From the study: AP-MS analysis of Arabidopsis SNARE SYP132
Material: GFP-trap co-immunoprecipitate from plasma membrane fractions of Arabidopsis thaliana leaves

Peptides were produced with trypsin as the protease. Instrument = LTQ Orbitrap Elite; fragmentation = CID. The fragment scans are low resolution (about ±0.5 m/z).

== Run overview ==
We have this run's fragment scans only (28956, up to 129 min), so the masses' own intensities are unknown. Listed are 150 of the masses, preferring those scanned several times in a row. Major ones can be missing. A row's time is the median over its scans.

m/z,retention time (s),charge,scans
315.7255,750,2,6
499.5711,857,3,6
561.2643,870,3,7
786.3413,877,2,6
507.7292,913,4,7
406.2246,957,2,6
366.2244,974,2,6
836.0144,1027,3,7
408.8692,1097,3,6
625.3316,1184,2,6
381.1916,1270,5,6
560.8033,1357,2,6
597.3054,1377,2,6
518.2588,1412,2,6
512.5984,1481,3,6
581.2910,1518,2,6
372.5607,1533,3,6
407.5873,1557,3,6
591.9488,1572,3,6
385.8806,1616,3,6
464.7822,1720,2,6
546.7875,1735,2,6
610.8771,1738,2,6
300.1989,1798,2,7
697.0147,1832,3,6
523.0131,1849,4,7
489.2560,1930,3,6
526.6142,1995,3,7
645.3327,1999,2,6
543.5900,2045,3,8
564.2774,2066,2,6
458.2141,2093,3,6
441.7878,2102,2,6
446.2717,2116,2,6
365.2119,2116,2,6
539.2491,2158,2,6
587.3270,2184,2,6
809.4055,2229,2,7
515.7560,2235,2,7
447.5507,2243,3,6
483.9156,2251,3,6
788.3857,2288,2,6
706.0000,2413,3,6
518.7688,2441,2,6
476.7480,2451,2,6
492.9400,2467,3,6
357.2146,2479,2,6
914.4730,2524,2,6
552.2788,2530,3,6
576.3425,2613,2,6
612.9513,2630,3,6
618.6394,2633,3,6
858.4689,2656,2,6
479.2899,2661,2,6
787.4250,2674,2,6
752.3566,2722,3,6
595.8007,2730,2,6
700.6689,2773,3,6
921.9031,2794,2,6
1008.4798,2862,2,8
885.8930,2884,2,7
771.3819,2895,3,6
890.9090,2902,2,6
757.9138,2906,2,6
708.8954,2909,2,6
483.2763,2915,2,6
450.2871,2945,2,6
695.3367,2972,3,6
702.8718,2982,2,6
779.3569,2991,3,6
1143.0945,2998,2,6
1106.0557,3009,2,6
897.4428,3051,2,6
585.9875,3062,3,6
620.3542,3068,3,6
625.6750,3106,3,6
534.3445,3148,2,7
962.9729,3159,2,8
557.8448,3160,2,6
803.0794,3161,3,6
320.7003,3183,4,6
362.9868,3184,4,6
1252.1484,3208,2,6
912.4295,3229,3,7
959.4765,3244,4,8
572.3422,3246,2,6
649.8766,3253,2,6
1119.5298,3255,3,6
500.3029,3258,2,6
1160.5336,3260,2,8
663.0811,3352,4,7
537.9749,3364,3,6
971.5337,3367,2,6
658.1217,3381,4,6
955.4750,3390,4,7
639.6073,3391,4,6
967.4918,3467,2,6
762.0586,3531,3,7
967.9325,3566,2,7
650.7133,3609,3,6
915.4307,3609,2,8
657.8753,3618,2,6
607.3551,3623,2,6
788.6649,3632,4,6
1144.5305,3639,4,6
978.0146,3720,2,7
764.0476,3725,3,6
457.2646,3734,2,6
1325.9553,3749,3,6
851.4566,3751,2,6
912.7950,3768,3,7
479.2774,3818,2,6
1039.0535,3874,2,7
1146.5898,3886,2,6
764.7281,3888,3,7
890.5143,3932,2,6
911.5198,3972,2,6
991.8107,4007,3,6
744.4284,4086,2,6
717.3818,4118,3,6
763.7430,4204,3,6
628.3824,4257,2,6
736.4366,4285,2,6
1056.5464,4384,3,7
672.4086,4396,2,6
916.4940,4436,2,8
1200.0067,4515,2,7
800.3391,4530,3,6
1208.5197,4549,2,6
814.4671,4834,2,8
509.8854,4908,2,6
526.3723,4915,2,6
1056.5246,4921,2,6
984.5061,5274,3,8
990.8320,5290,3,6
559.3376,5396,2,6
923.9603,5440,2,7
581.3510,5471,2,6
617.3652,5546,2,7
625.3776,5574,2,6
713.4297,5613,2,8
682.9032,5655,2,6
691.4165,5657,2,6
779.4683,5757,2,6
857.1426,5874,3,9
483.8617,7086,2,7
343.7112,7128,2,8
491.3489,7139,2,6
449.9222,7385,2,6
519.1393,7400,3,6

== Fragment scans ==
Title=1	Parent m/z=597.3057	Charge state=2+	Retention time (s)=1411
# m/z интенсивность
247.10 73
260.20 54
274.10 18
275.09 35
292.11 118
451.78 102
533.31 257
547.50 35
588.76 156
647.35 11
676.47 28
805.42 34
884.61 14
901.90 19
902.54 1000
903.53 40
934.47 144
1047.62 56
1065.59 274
Proposed peptide: KYPEEASELK
Estimated confidence: confident
From: Transketolase-1, chloroplastic (TKL-1, Q8RWV0)
Marked peaks: y2 at 260.20 | y5 at 547.50 | y6 at 676.47 | y8 at 902.54 | y8 2+ at 451.78 | y9 at 1065.59 | y9 2+ at 533.31 | b2 at 292.11 | b5 at 647.35 | b8 at 934.47 | b2-NH3 at 275.09 | y8 isotope at 903.53

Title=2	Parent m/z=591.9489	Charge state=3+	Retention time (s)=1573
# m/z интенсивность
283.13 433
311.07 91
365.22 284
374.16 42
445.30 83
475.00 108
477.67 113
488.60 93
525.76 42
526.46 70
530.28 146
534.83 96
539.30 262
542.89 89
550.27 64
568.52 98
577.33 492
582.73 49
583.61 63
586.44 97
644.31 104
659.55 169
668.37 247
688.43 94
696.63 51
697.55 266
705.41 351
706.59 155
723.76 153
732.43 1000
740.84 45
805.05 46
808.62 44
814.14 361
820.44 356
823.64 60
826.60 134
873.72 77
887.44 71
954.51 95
Proposed peptide: FYKEEEKNEPDFAK
Estimated confidence: confident
From: Phosphoglycerate kinase 2, chloroplastic (At1g56190, P50318)
Marked peaks: y3 at 365.22 | y5 at 577.33 | y7 at 820.44 | y8 2+ at 475.00 | y9 2+ at 539.30 | y11 2+ at 668.37 | y12 2+ at 732.43 | y13 2+ at 814.14 | b2 at 311.07 | b4 at 568.52 | b5 at 697.55 | b6 at 826.60 | b7 at 954.51 | b7 2+ at 477.67 | b8 2+ at 534.83 | b11 2+ at 705.41 | y6-H2O at 688.43 | y9-H2O 2+ at 530.28 | y11-H2O 2+ at 659.55 | y13-H2O 2+ at 805.05 | b4-H2O at 550.27 | b8-H2O 2+ at 525.76 | a2 at 283.13

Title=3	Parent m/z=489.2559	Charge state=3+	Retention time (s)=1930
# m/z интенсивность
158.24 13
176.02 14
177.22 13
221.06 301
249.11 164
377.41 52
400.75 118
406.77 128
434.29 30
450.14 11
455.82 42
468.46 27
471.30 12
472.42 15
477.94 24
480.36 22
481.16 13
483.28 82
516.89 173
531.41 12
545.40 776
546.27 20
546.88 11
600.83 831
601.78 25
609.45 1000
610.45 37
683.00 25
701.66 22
Proposed peptide: TFQGPPHGIQVER
Estimated confidence: confident
From: Ribulose bisphosphate carboxylase large chain (rbcL, O03042)
Marked peaks: y6 at 701.66 | y9 2+ at 516.89 | y10 2+ at 545.40 | y11 2+ at 609.45 | y11 3+ at 406.77 | y12 2+ at 683.00 | y12 3+ at 455.82 | b2 at 249.11 | b3 at 377.41 | b4 at 434.29 | y11-H2O 3+ at 400.75 | a2 at 221.06 | p-H2O 3+ at 483.28

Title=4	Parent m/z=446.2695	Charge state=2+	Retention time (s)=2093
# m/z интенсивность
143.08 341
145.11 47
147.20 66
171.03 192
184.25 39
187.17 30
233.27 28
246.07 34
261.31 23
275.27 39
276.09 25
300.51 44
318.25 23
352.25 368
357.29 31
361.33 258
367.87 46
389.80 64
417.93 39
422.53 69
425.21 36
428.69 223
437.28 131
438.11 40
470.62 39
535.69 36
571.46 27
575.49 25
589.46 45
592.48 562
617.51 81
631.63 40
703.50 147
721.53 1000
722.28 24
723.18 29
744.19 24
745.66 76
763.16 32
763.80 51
Proposed peptide: GIEGLFKK
Estimated confidence: confident
From: Dihydrolipoyl dehydrogenase 1, mitochondrial (LPD1, Q9M5K3)
Marked peaks: y1 at 147.20 | y2 at 275.27 | y3 at 422.53 | y5 at 592.48 | y6 at 721.53 | y6 2+ at 361.33 | y7 2+ at 417.93 | b2 at 171.03 | b4 at 357.29 | b6 at 617.51 | b7 at 745.66 | y5-NH3 at 575.49 | y6-H2O at 703.50 | a2 at 143.08 | a6 at 589.46 | p-H2O 2+ at 437.28

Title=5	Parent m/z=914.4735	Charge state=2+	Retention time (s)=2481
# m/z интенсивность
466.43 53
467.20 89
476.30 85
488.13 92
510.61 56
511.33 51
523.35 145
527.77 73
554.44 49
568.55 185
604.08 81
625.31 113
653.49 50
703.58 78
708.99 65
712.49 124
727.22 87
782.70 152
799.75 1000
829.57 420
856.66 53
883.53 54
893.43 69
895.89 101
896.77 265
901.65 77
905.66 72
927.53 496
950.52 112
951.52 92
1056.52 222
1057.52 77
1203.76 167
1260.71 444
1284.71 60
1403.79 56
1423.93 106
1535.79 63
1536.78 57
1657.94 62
Proposed peptide: GIYAYGFEKPSAIQQR
Estimated confidence: confident
From: Eukaryotic initiation factor 4A-1 (EIF4A1, P41376) (or a close relative)
Marked peaks: y7 at 799.75 | y8 at 927.53 | y9 at 1056.52 | y10 at 1203.76 | y11 at 1260.71 | y12 at 1423.93 | y12 2+ at 712.49 | y14 at 1657.94 | y14 2+ at 829.57 | b5 at 568.55 | b6 at 625.31 | b8 at 901.65 | b12 at 1284.71 | y7-NH3 at 782.70 | y12-H2O 2+ at 703.58 | b8-H2O at 883.53 | p-H2O 2+ at 905.66 | y9 isotope at 1057.52

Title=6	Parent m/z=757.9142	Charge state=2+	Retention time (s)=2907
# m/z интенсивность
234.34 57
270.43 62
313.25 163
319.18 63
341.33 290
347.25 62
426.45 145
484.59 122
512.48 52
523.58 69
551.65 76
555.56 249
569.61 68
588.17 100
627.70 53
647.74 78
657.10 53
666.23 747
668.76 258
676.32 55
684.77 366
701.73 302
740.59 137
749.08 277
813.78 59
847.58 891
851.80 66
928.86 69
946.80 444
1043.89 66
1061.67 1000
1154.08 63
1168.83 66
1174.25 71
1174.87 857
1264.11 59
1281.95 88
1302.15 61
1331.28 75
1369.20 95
Proposed peptide: LAGVLDVYEAHLSK
Estimated confidence: confident
From: Glutathione S-transferase F9 (GSTF9, O80852)
Marked peaks: y2 at 234.34 | y3 at 347.25 | y4 at 484.59 | y5 at 555.56 | y6 at 684.77 | y7 at 847.58 | y8 at 946.80 | y9 at 1061.67 | y10 at 1174.87 | y10 2+ at 588.17 | y12 2+ at 666.23 | y13 2+ at 701.73 | b4 at 341.33 | b6 at 569.61 | b7 at 668.76 | b11 at 1168.83 | b12 at 1281.95 | b13 at 1369.20 | y8-H2O at 928.86 | y9-H2O at 1043.89 | y12-H2O 2+ at 657.10 | b6-H2O at 551.65 | b8-H2O at 813.78 | b12-H2O at 1264.11 | a4 at 313.25 | a5 at 426.45 | p-H2O 2+ at 749.08

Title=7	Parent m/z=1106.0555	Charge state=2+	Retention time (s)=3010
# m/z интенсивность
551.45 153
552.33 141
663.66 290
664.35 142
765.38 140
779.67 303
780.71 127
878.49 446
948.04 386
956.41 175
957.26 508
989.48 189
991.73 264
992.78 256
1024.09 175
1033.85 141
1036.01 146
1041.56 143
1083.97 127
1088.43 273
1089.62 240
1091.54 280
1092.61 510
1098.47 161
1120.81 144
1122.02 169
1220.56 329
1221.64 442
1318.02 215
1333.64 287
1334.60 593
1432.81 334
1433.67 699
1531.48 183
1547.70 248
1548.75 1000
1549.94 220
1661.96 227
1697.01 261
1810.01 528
Proposed peptide: LGEHNIDVLEGNEQFINAAK
Estimated confidence: fairly confident
From: Trypsin (P00761, Sus scrofa), a common contaminant
Marked peaks: y6 at 663.66 | y10 at 1091.54 | y11 at 1220.56 | y12 at 1333.64 | y13 at 1432.81 | y14 at 1547.70 | y17 2+ at 956.41 | b5 at 551.45 | b6 at 664.35 | b7 at 779.67 | b8 at 878.49 | b9 at 991.73 | b10 at 1120.81 | b14 at 1548.75 | y14-H2O 2+ at 765.38 | b7 isotope at 780.71 | b14 isotope at 1549.94

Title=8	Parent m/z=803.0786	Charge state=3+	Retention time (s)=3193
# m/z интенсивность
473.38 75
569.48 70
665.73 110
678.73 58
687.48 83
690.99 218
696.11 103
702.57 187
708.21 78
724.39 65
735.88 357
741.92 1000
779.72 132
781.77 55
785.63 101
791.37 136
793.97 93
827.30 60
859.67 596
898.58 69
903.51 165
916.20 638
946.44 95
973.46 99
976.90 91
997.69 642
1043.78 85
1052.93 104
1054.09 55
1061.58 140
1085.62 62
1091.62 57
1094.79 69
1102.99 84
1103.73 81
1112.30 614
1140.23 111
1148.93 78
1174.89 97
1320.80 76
Proposed peptide: AITQYIAHEFSDKGNNLLSTGK
Estimated confidence: confident
From: Glutathione S-transferase F6 (GSTF6, P42760)
Marked peaks: y9 at 903.51 | y13 2+ at 690.99 | y16 2+ at 859.67 | y17 2+ at 916.20 | y18 2+ at 997.69 | y18 3+ at 665.73 | y19 2+ at 1061.58 | y19 3+ at 708.21 | y20 2+ at 1112.30 | y20 3+ at 741.92 | y21 3+ at 779.72 | b8 at 898.58 | b14 2+ at 781.77 | b20 2+ or y20-H2O 2+ at 1102.99

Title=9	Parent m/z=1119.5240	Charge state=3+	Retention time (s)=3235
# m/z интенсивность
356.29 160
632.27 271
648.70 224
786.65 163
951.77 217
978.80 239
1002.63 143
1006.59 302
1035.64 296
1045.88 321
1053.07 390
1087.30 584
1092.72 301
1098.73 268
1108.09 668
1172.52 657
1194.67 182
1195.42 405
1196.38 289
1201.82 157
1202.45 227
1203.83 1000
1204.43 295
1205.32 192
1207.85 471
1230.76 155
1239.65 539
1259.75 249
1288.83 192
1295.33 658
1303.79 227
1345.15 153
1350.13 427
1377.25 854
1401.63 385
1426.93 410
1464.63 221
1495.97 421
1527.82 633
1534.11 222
Proposed peptide: GM[Oxidation]VDSVFQAPM[Oxidation]GTGTHHAVLSSYEYVSQGLR
Estimated confidence: fairly confident
From: Ribulose bisphosphate carboxylase/oxygenase activase, chloroplastic (RCA, P10896)
Marked peaks: y10 at 1201.82 | y11 at 1288.83 | y12 at 1401.63 | y14 2+ at 786.65 | y18 2+ at 1002.63 | y19 2+ at 1053.07 | b11 at 1195.42 | b19 2+ at 978.80 | b23-H2O 2+ or y22-H2O 2+ at 1194.67 | y22 2+ or b23 2+ at 1203.83 | b11 isotope at 1196.38

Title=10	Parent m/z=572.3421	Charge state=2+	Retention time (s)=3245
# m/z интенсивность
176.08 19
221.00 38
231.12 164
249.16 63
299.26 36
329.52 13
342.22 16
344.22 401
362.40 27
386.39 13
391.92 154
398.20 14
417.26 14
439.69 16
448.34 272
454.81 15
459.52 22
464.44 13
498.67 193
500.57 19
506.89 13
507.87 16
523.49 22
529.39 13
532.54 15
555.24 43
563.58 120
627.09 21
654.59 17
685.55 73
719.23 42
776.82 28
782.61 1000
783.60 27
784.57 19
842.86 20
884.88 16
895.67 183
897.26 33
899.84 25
Proposed peptide: FTLPPNLTLK
Estimated confidence: confident
From: Glycolate oxidase 1 (GLO1, Q9LRR9) (or a close relative)
Marked peaks: y6 at 685.55 | y7 at 782.61 | y7 2+ at 391.92 | y8 at 895.67 | y8 2+ at 448.34 | b2 at 249.16 | b3 at 362.40 | b4 at 459.52 | b7 at 783.60 | b2-H2O at 231.12 | b3-H2O at 344.22 | p-H2O 2+ at 563.58

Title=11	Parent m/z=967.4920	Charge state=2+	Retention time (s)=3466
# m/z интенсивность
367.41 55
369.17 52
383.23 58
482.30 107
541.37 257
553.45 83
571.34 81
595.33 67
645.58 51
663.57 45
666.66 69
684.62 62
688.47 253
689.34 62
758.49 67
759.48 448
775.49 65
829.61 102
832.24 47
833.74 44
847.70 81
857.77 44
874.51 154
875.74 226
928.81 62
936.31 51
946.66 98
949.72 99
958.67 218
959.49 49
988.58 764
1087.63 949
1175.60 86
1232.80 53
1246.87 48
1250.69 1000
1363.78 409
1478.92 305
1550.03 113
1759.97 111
Proposed peptide: LASLADLYVNDAFGTAHR
Estimated confidence: confident
From: Phosphoglycerate kinase 1, chloroplastic (PGK1, Q9LD57) (or a close relative)
Marked peaks: y3 at 383.23 | y5 at 541.37 | y6 at 688.47 | y7 at 759.48 | y8 at 874.51 | y9 at 988.58 | y10 at 1087.63 | y11 at 1250.69 | y12 at 1363.78 | y13 at 1478.92 | y14 at 1550.03 | y14 2+ at 775.49 | y15 2+ at 832.24 | y16 2+ at 875.74 | b6 at 571.34 | b7 at 684.62 | b8 at 847.70 | b9 at 946.66 | b11 at 1175.60 | b12 at 1246.87 | b17 at 1759.97 | y11-H2O at 1232.80 | b4-H2O at 367.41 | b6-H2O at 553.45 | b7-H2O at 666.66 | b8-H2O at 829.61 | b9-H2O at 928.81 | p-H2O 2+ at 958.67 | y6 isotope at 689.34

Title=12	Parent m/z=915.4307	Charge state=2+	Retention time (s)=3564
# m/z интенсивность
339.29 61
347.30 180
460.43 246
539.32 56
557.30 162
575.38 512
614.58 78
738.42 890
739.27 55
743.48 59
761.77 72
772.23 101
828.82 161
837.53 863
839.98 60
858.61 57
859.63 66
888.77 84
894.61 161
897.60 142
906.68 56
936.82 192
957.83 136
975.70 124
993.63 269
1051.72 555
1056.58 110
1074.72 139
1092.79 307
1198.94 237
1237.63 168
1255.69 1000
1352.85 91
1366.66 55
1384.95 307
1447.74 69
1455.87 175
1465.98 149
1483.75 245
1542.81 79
Proposed peptide: SSLSAEGFDVVYDIN[Deamidated]GR
Estimated confidence: fairly confident
From: Chloroplast stem-loop binding protein of 41 kDa b, chloroplastic (CSP41B, Q9SA52)
Marked peaks: y3 at 347.30 | y4 at 460.43 | y6 at 738.42 | y7 at 837.53 | y8 at 936.82 | y9 at 1051.72 | y10 at 1198.94 | y11 at 1255.69 | y12 at 1384.95 | y13 at 1455.87 | y14 at 1542.81 | y14 2+ at 772.23 | y15 2+ at 828.82 | b9 at 894.61 | b10 at 993.63 | b11 at 1092.79 | b14 at 1483.75 | y12-H2O at 1366.66 | b7-H2O at 614.58 | b10-H2O at 975.70 | b11-H2O at 1074.72 | b13-H2O at 1352.85 | b14-H2O at 1465.98 | b6-H2O or y5-H2O at 557.30 | y5 or b6 at 575.38 | b12-H2O or y11-H2O at 1237.63 | p-H2O 2+ at 906.68 | y6 isotope at 739.27

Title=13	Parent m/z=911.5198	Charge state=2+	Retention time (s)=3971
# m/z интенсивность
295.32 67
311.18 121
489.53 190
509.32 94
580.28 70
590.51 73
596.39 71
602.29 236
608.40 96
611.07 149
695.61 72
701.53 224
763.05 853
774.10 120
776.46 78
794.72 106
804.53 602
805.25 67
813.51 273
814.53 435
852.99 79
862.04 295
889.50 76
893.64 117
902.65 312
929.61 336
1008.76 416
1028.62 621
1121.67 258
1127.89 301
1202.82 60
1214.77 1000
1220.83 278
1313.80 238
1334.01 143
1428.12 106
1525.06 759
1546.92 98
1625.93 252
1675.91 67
Proposed peptide: VPTPNVSVVDLVINVEK
Estimated confidence: confident
From: Glyceraldehyde-3-phosphate dehydrogenase GAPB, chloroplastic (GAPB, P25857)
Marked peaks: y4 at 489.53 | y5 at 602.29 | y6 at 701.53 | y7 at 814.53 | y8 at 929.61 | y9 at 1028.62 | y10 at 1127.89 | y11 at 1214.77 | y12 at 1313.80 | y13 at 1428.12 | y14 at 1525.06 | y14 2+ at 763.05 | y15 at 1625.93 | y15 2+ at 813.51 | y16 2+ at 862.04 | b5 at 509.32 | b6 at 608.40 | b7 at 695.61 | b8 at 794.72 | b9 at 893.64 | b10 at 1008.76 | b11 at 1121.67 | b12 at 1220.83 | b13 at 1334.01 | b15 at 1546.92 | b16 at 1675.91 | y15-H2O 2+ at 804.53 | y16-H2O 2+ at 852.99 | b6-H2O at 590.51 | b8-H2O at 776.46 | b12-H2O at 1202.82 | a6 at 580.28 | p-H2O 2+ at 902.65

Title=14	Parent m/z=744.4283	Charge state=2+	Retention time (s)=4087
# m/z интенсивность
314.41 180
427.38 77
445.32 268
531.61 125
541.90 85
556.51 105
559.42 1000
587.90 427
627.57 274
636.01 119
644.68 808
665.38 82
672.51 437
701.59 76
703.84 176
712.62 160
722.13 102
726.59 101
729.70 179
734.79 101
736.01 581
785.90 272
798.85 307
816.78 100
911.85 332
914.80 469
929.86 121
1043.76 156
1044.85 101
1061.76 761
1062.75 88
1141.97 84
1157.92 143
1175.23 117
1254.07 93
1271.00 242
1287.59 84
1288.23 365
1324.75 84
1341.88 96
Proposed peptide: TVLIM[Oxidation]ELINNIAK
Estimated confidence: confident
From: ATP synthase subunit beta, chloroplastic (atpB, P19366)
Marked peaks: y4 at 445.32 | y5 at 559.42 | y6 at 672.51 | y7 at 785.90 | y8 at 914.80 | y9 at 1061.76 | y9 2+ at 531.61 | y10 2+ at 587.90 | y11 at 1288.23 | y11 2+ at 644.68 | b3 at 314.41 | b6 at 703.84 | b7 at 816.78 | b8 at 929.86 | b9 at 1043.76 | b10 at 1157.92 | b11 at 1271.00 | b12 at 1341.88 | b5-H2O at 556.51 | b8-H2O at 911.85 | b11-NH3 at 1254.07 | b9 isotope at 1044.85 | y9 isotope at 1062.75

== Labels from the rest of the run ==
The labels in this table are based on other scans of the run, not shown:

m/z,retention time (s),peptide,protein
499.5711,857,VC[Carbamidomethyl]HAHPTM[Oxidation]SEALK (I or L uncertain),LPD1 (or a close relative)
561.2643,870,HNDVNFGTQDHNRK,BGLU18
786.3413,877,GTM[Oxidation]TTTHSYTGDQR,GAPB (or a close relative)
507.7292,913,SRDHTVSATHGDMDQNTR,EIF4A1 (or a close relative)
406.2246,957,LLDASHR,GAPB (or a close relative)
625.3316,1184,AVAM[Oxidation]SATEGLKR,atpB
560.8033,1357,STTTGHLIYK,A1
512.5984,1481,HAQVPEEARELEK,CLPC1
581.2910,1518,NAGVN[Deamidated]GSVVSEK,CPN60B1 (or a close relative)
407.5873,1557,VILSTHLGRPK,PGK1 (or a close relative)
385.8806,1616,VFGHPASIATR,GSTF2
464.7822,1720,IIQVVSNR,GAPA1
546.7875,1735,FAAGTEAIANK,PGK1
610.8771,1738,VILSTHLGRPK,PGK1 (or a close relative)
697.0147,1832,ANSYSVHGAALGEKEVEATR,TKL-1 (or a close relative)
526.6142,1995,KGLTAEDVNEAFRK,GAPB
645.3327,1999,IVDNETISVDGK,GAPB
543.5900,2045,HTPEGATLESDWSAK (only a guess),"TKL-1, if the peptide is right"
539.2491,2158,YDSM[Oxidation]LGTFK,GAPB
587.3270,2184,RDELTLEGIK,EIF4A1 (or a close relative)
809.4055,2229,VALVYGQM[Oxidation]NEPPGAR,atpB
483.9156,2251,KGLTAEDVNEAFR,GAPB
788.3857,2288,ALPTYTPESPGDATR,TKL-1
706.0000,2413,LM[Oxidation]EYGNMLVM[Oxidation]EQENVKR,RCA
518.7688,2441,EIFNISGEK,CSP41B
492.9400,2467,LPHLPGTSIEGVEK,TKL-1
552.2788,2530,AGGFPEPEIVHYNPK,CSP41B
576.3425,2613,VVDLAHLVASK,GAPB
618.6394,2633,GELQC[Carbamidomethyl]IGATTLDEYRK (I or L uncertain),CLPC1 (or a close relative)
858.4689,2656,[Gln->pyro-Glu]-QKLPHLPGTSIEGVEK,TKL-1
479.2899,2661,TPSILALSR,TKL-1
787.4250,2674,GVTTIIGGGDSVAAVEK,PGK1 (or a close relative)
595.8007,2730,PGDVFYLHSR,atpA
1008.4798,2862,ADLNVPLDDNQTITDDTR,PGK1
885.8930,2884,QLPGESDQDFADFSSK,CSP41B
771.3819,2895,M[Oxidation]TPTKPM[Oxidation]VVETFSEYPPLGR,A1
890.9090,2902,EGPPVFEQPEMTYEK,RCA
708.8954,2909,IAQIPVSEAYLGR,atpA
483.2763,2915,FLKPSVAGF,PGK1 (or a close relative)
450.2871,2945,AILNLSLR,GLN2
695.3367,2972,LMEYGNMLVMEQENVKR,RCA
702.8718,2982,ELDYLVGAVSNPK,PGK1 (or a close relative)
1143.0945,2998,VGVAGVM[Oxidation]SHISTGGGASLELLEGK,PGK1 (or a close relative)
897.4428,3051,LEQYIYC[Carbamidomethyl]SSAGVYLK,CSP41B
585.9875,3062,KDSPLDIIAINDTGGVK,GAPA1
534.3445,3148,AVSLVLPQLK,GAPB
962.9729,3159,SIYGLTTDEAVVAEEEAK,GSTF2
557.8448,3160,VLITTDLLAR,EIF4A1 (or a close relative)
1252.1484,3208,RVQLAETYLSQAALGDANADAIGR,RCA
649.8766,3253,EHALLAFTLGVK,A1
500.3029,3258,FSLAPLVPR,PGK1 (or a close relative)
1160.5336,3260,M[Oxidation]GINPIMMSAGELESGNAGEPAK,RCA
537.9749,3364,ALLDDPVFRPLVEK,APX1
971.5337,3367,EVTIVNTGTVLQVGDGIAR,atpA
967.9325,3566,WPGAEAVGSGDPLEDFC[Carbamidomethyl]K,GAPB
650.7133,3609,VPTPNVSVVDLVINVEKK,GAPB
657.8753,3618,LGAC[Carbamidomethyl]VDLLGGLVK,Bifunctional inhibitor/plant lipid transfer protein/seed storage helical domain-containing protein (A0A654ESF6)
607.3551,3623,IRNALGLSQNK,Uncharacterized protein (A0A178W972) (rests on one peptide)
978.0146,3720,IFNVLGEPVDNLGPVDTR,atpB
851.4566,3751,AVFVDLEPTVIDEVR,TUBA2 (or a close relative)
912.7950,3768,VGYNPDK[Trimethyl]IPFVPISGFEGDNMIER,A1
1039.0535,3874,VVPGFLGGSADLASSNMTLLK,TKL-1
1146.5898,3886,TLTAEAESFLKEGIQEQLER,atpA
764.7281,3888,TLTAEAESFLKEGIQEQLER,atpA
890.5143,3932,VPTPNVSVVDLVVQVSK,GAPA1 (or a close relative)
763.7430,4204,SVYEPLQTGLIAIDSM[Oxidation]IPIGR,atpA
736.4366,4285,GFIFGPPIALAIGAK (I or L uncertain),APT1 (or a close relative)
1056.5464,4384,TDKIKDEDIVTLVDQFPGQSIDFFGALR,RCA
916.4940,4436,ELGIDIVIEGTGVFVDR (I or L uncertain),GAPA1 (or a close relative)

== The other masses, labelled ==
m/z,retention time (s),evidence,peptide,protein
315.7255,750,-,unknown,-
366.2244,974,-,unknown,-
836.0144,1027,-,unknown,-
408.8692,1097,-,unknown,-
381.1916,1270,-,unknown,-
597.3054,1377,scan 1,KYPEEASELK,TKL-1
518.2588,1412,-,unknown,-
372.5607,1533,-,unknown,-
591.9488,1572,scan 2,FYKEEEKNEPDFAK,At1g56190
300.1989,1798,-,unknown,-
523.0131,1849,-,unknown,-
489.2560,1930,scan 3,TFQGPPHGIQVER,rbcL
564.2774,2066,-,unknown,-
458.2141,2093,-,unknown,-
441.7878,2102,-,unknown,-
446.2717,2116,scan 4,GIEGLFKK,LPD1
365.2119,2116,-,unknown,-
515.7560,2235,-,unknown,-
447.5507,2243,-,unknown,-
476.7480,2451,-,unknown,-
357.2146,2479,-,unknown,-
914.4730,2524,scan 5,GIYAYGFEKPSAIQQR,EIF4A1 (or a close relative)
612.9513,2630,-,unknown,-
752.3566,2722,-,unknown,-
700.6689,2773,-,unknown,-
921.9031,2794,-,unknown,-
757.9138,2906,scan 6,LAGVLDVYEAHLSK,GSTF9
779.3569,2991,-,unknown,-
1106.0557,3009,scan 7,LGEHNIDVLEGNEQFINAAK,"Trypsin (P00761) of Sus scrofa, a contaminant"
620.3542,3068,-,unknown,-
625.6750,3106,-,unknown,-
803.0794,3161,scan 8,AITQYIAHEFSDKGNNLLSTGK,GSTF6
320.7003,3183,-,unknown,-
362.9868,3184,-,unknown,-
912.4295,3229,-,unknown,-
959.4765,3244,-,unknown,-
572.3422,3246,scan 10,FTLPPNLTLK,GLO1 (or a close relative)
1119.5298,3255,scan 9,GM[Oxidation]VDSVFQAPM[Oxidation]GTGTHHAVLSSYEYVSQGLR,RCA
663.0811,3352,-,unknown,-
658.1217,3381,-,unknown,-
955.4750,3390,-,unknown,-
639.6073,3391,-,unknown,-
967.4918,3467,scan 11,LASLADLYVNDAFGTAHR,PGK1 (or a close relative)
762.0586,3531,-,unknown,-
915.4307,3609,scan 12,SSLSAEGFDVVYDIN[Deamidated]GR,CSP41B
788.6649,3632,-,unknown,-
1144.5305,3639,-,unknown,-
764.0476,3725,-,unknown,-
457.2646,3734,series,"probably an ethoxylated polymer, in a series 44.026 Da apart in neutral mass",-
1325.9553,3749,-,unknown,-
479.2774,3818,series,"probably an ethoxylated polymer, in a series 44.026 Da apart in neutral mass",-
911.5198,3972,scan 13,VPTPNVSVVDLVINVEK,GAPB
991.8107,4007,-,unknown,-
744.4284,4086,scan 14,TVLIM[Oxidation]ELINNIAK,atpB
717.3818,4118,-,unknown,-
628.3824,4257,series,"probably an ethoxylated polymer, in a series 44.026 Da apart in neutral mass",-
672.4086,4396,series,"probably an ethoxylated polymer, in a series 44.026 Da apart in neutral mass",-
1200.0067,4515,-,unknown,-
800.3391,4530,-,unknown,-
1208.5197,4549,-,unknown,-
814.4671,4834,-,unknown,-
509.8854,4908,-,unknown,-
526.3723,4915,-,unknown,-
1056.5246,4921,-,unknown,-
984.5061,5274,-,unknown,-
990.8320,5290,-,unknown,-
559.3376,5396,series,"probably an ethoxylated polymer, in a series 44.026 Da apart in neutral mass",-
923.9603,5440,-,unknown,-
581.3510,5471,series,"probably an ethoxylated polymer, in a series 44.026 Da apart in neutral mass",-
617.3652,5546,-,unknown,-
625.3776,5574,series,"probably an ethoxylated polymer, in a series 44.026 Da apart in neutral mass",-
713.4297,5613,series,"probably an ethoxylated polymer, in a series 44.026 Da apart in neutral mass",-
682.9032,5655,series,"probably an ethoxylated polymer, in a series 44.026 Da apart in neutral mass",-
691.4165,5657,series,"probably an ethoxylated polymer, in a series 44.026 Da apart in neutral mass",-
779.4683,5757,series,"probably an ethoxylated polymer, in a series 44.026 Da apart in neutral mass",-
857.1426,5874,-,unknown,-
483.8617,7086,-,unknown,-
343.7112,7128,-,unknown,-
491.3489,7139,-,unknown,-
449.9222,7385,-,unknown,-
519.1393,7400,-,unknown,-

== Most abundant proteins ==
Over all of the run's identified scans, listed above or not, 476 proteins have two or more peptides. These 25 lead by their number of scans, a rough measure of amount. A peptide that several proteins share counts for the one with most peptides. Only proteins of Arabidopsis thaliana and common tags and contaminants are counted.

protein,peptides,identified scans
"Ribulose bisphosphate carboxylase/oxygenase activase, chloroplastic (RCA, P10896)",58,422
"Phosphoglycerate kinase 1, chloroplastic (PGK1, Q9LD57)",45,305
"Transketolase-1, chloroplastic (TKL-1, Q8RWV0)",49,240
"Glyceraldehyde-3-phosphate dehydrogenase GAPB, chloroplastic (GAPB, P25857)",40,238
"Glyceraldehyde-3-phosphate dehydrogenase GAPA1, chloroplastic (GAPA1, P25856)",19,175
"Elongation factor 1-alpha 1 (A1, P0DH99)",32,142
"ATP synthase subunit beta, chloroplastic (atpB, P19366)",30,141
"Chaperone protein ClpC1, chloroplastic (CLPC1, Q9FI56)",44,133
"ATP synthase subunit alpha, chloroplastic (atpA, P56757)",25,128
"Serine hydroxymethyltransferase 1, mitochondrial (SHM1, Q9SZJ5)",26,107
"Keratin, type II cytoskeletal 1 (KRT1, P04264, Homo sapiens), a common contaminant",29,97
"Dihydrolipoyl dehydrogenase 1, mitochondrial (LPD1, Q9M5K3)",28,90
"Chloroplast stem-loop binding protein of 41 kDa b, chloroplastic (CSP41B, Q9SA52)",23,90
"Catalase-3 (CAT3, Q42547)",22,88
"Chaperonin 60 subunit beta 1, chloroplastic (CPN60B1, P21240)",26,81
"Eukaryotic initiation factor 4A-1 (EIF4A1, P41376)",24,80
"Beta-D-glucopyranosyl abscisate beta-glucosidase (BGLU18, Q9SE50)",17,69
"Ribulose bisphosphate carboxylase large chain (rbcL, O03042)",21,68
"Glutathione S-transferase F6 (GSTF6, P42760)",17,65
"Phosphoglycerate kinase 3, cytosolic (PGK3, Q9SAJ4)",15,65
"Keratin, type I cytoskeletal 10 (KRT10, P13645, Homo sapiens), a common contaminant",24,64
"Elongation factor G, chloroplastic (CPEFG, Q9SI75)",23,56
"Ribulose bisphosphate carboxylase small subunit 2B, chloroplastic (RBCS-2B, P10797) (or a close relative)",13,55
"Glutathione S-transferase F2 (GSTF2, P46422)",13,54
"Glyceraldehyde-3-phosphate dehydrogenase GAPC2, cytosolic (GAPC2, Q9FX54)",18,52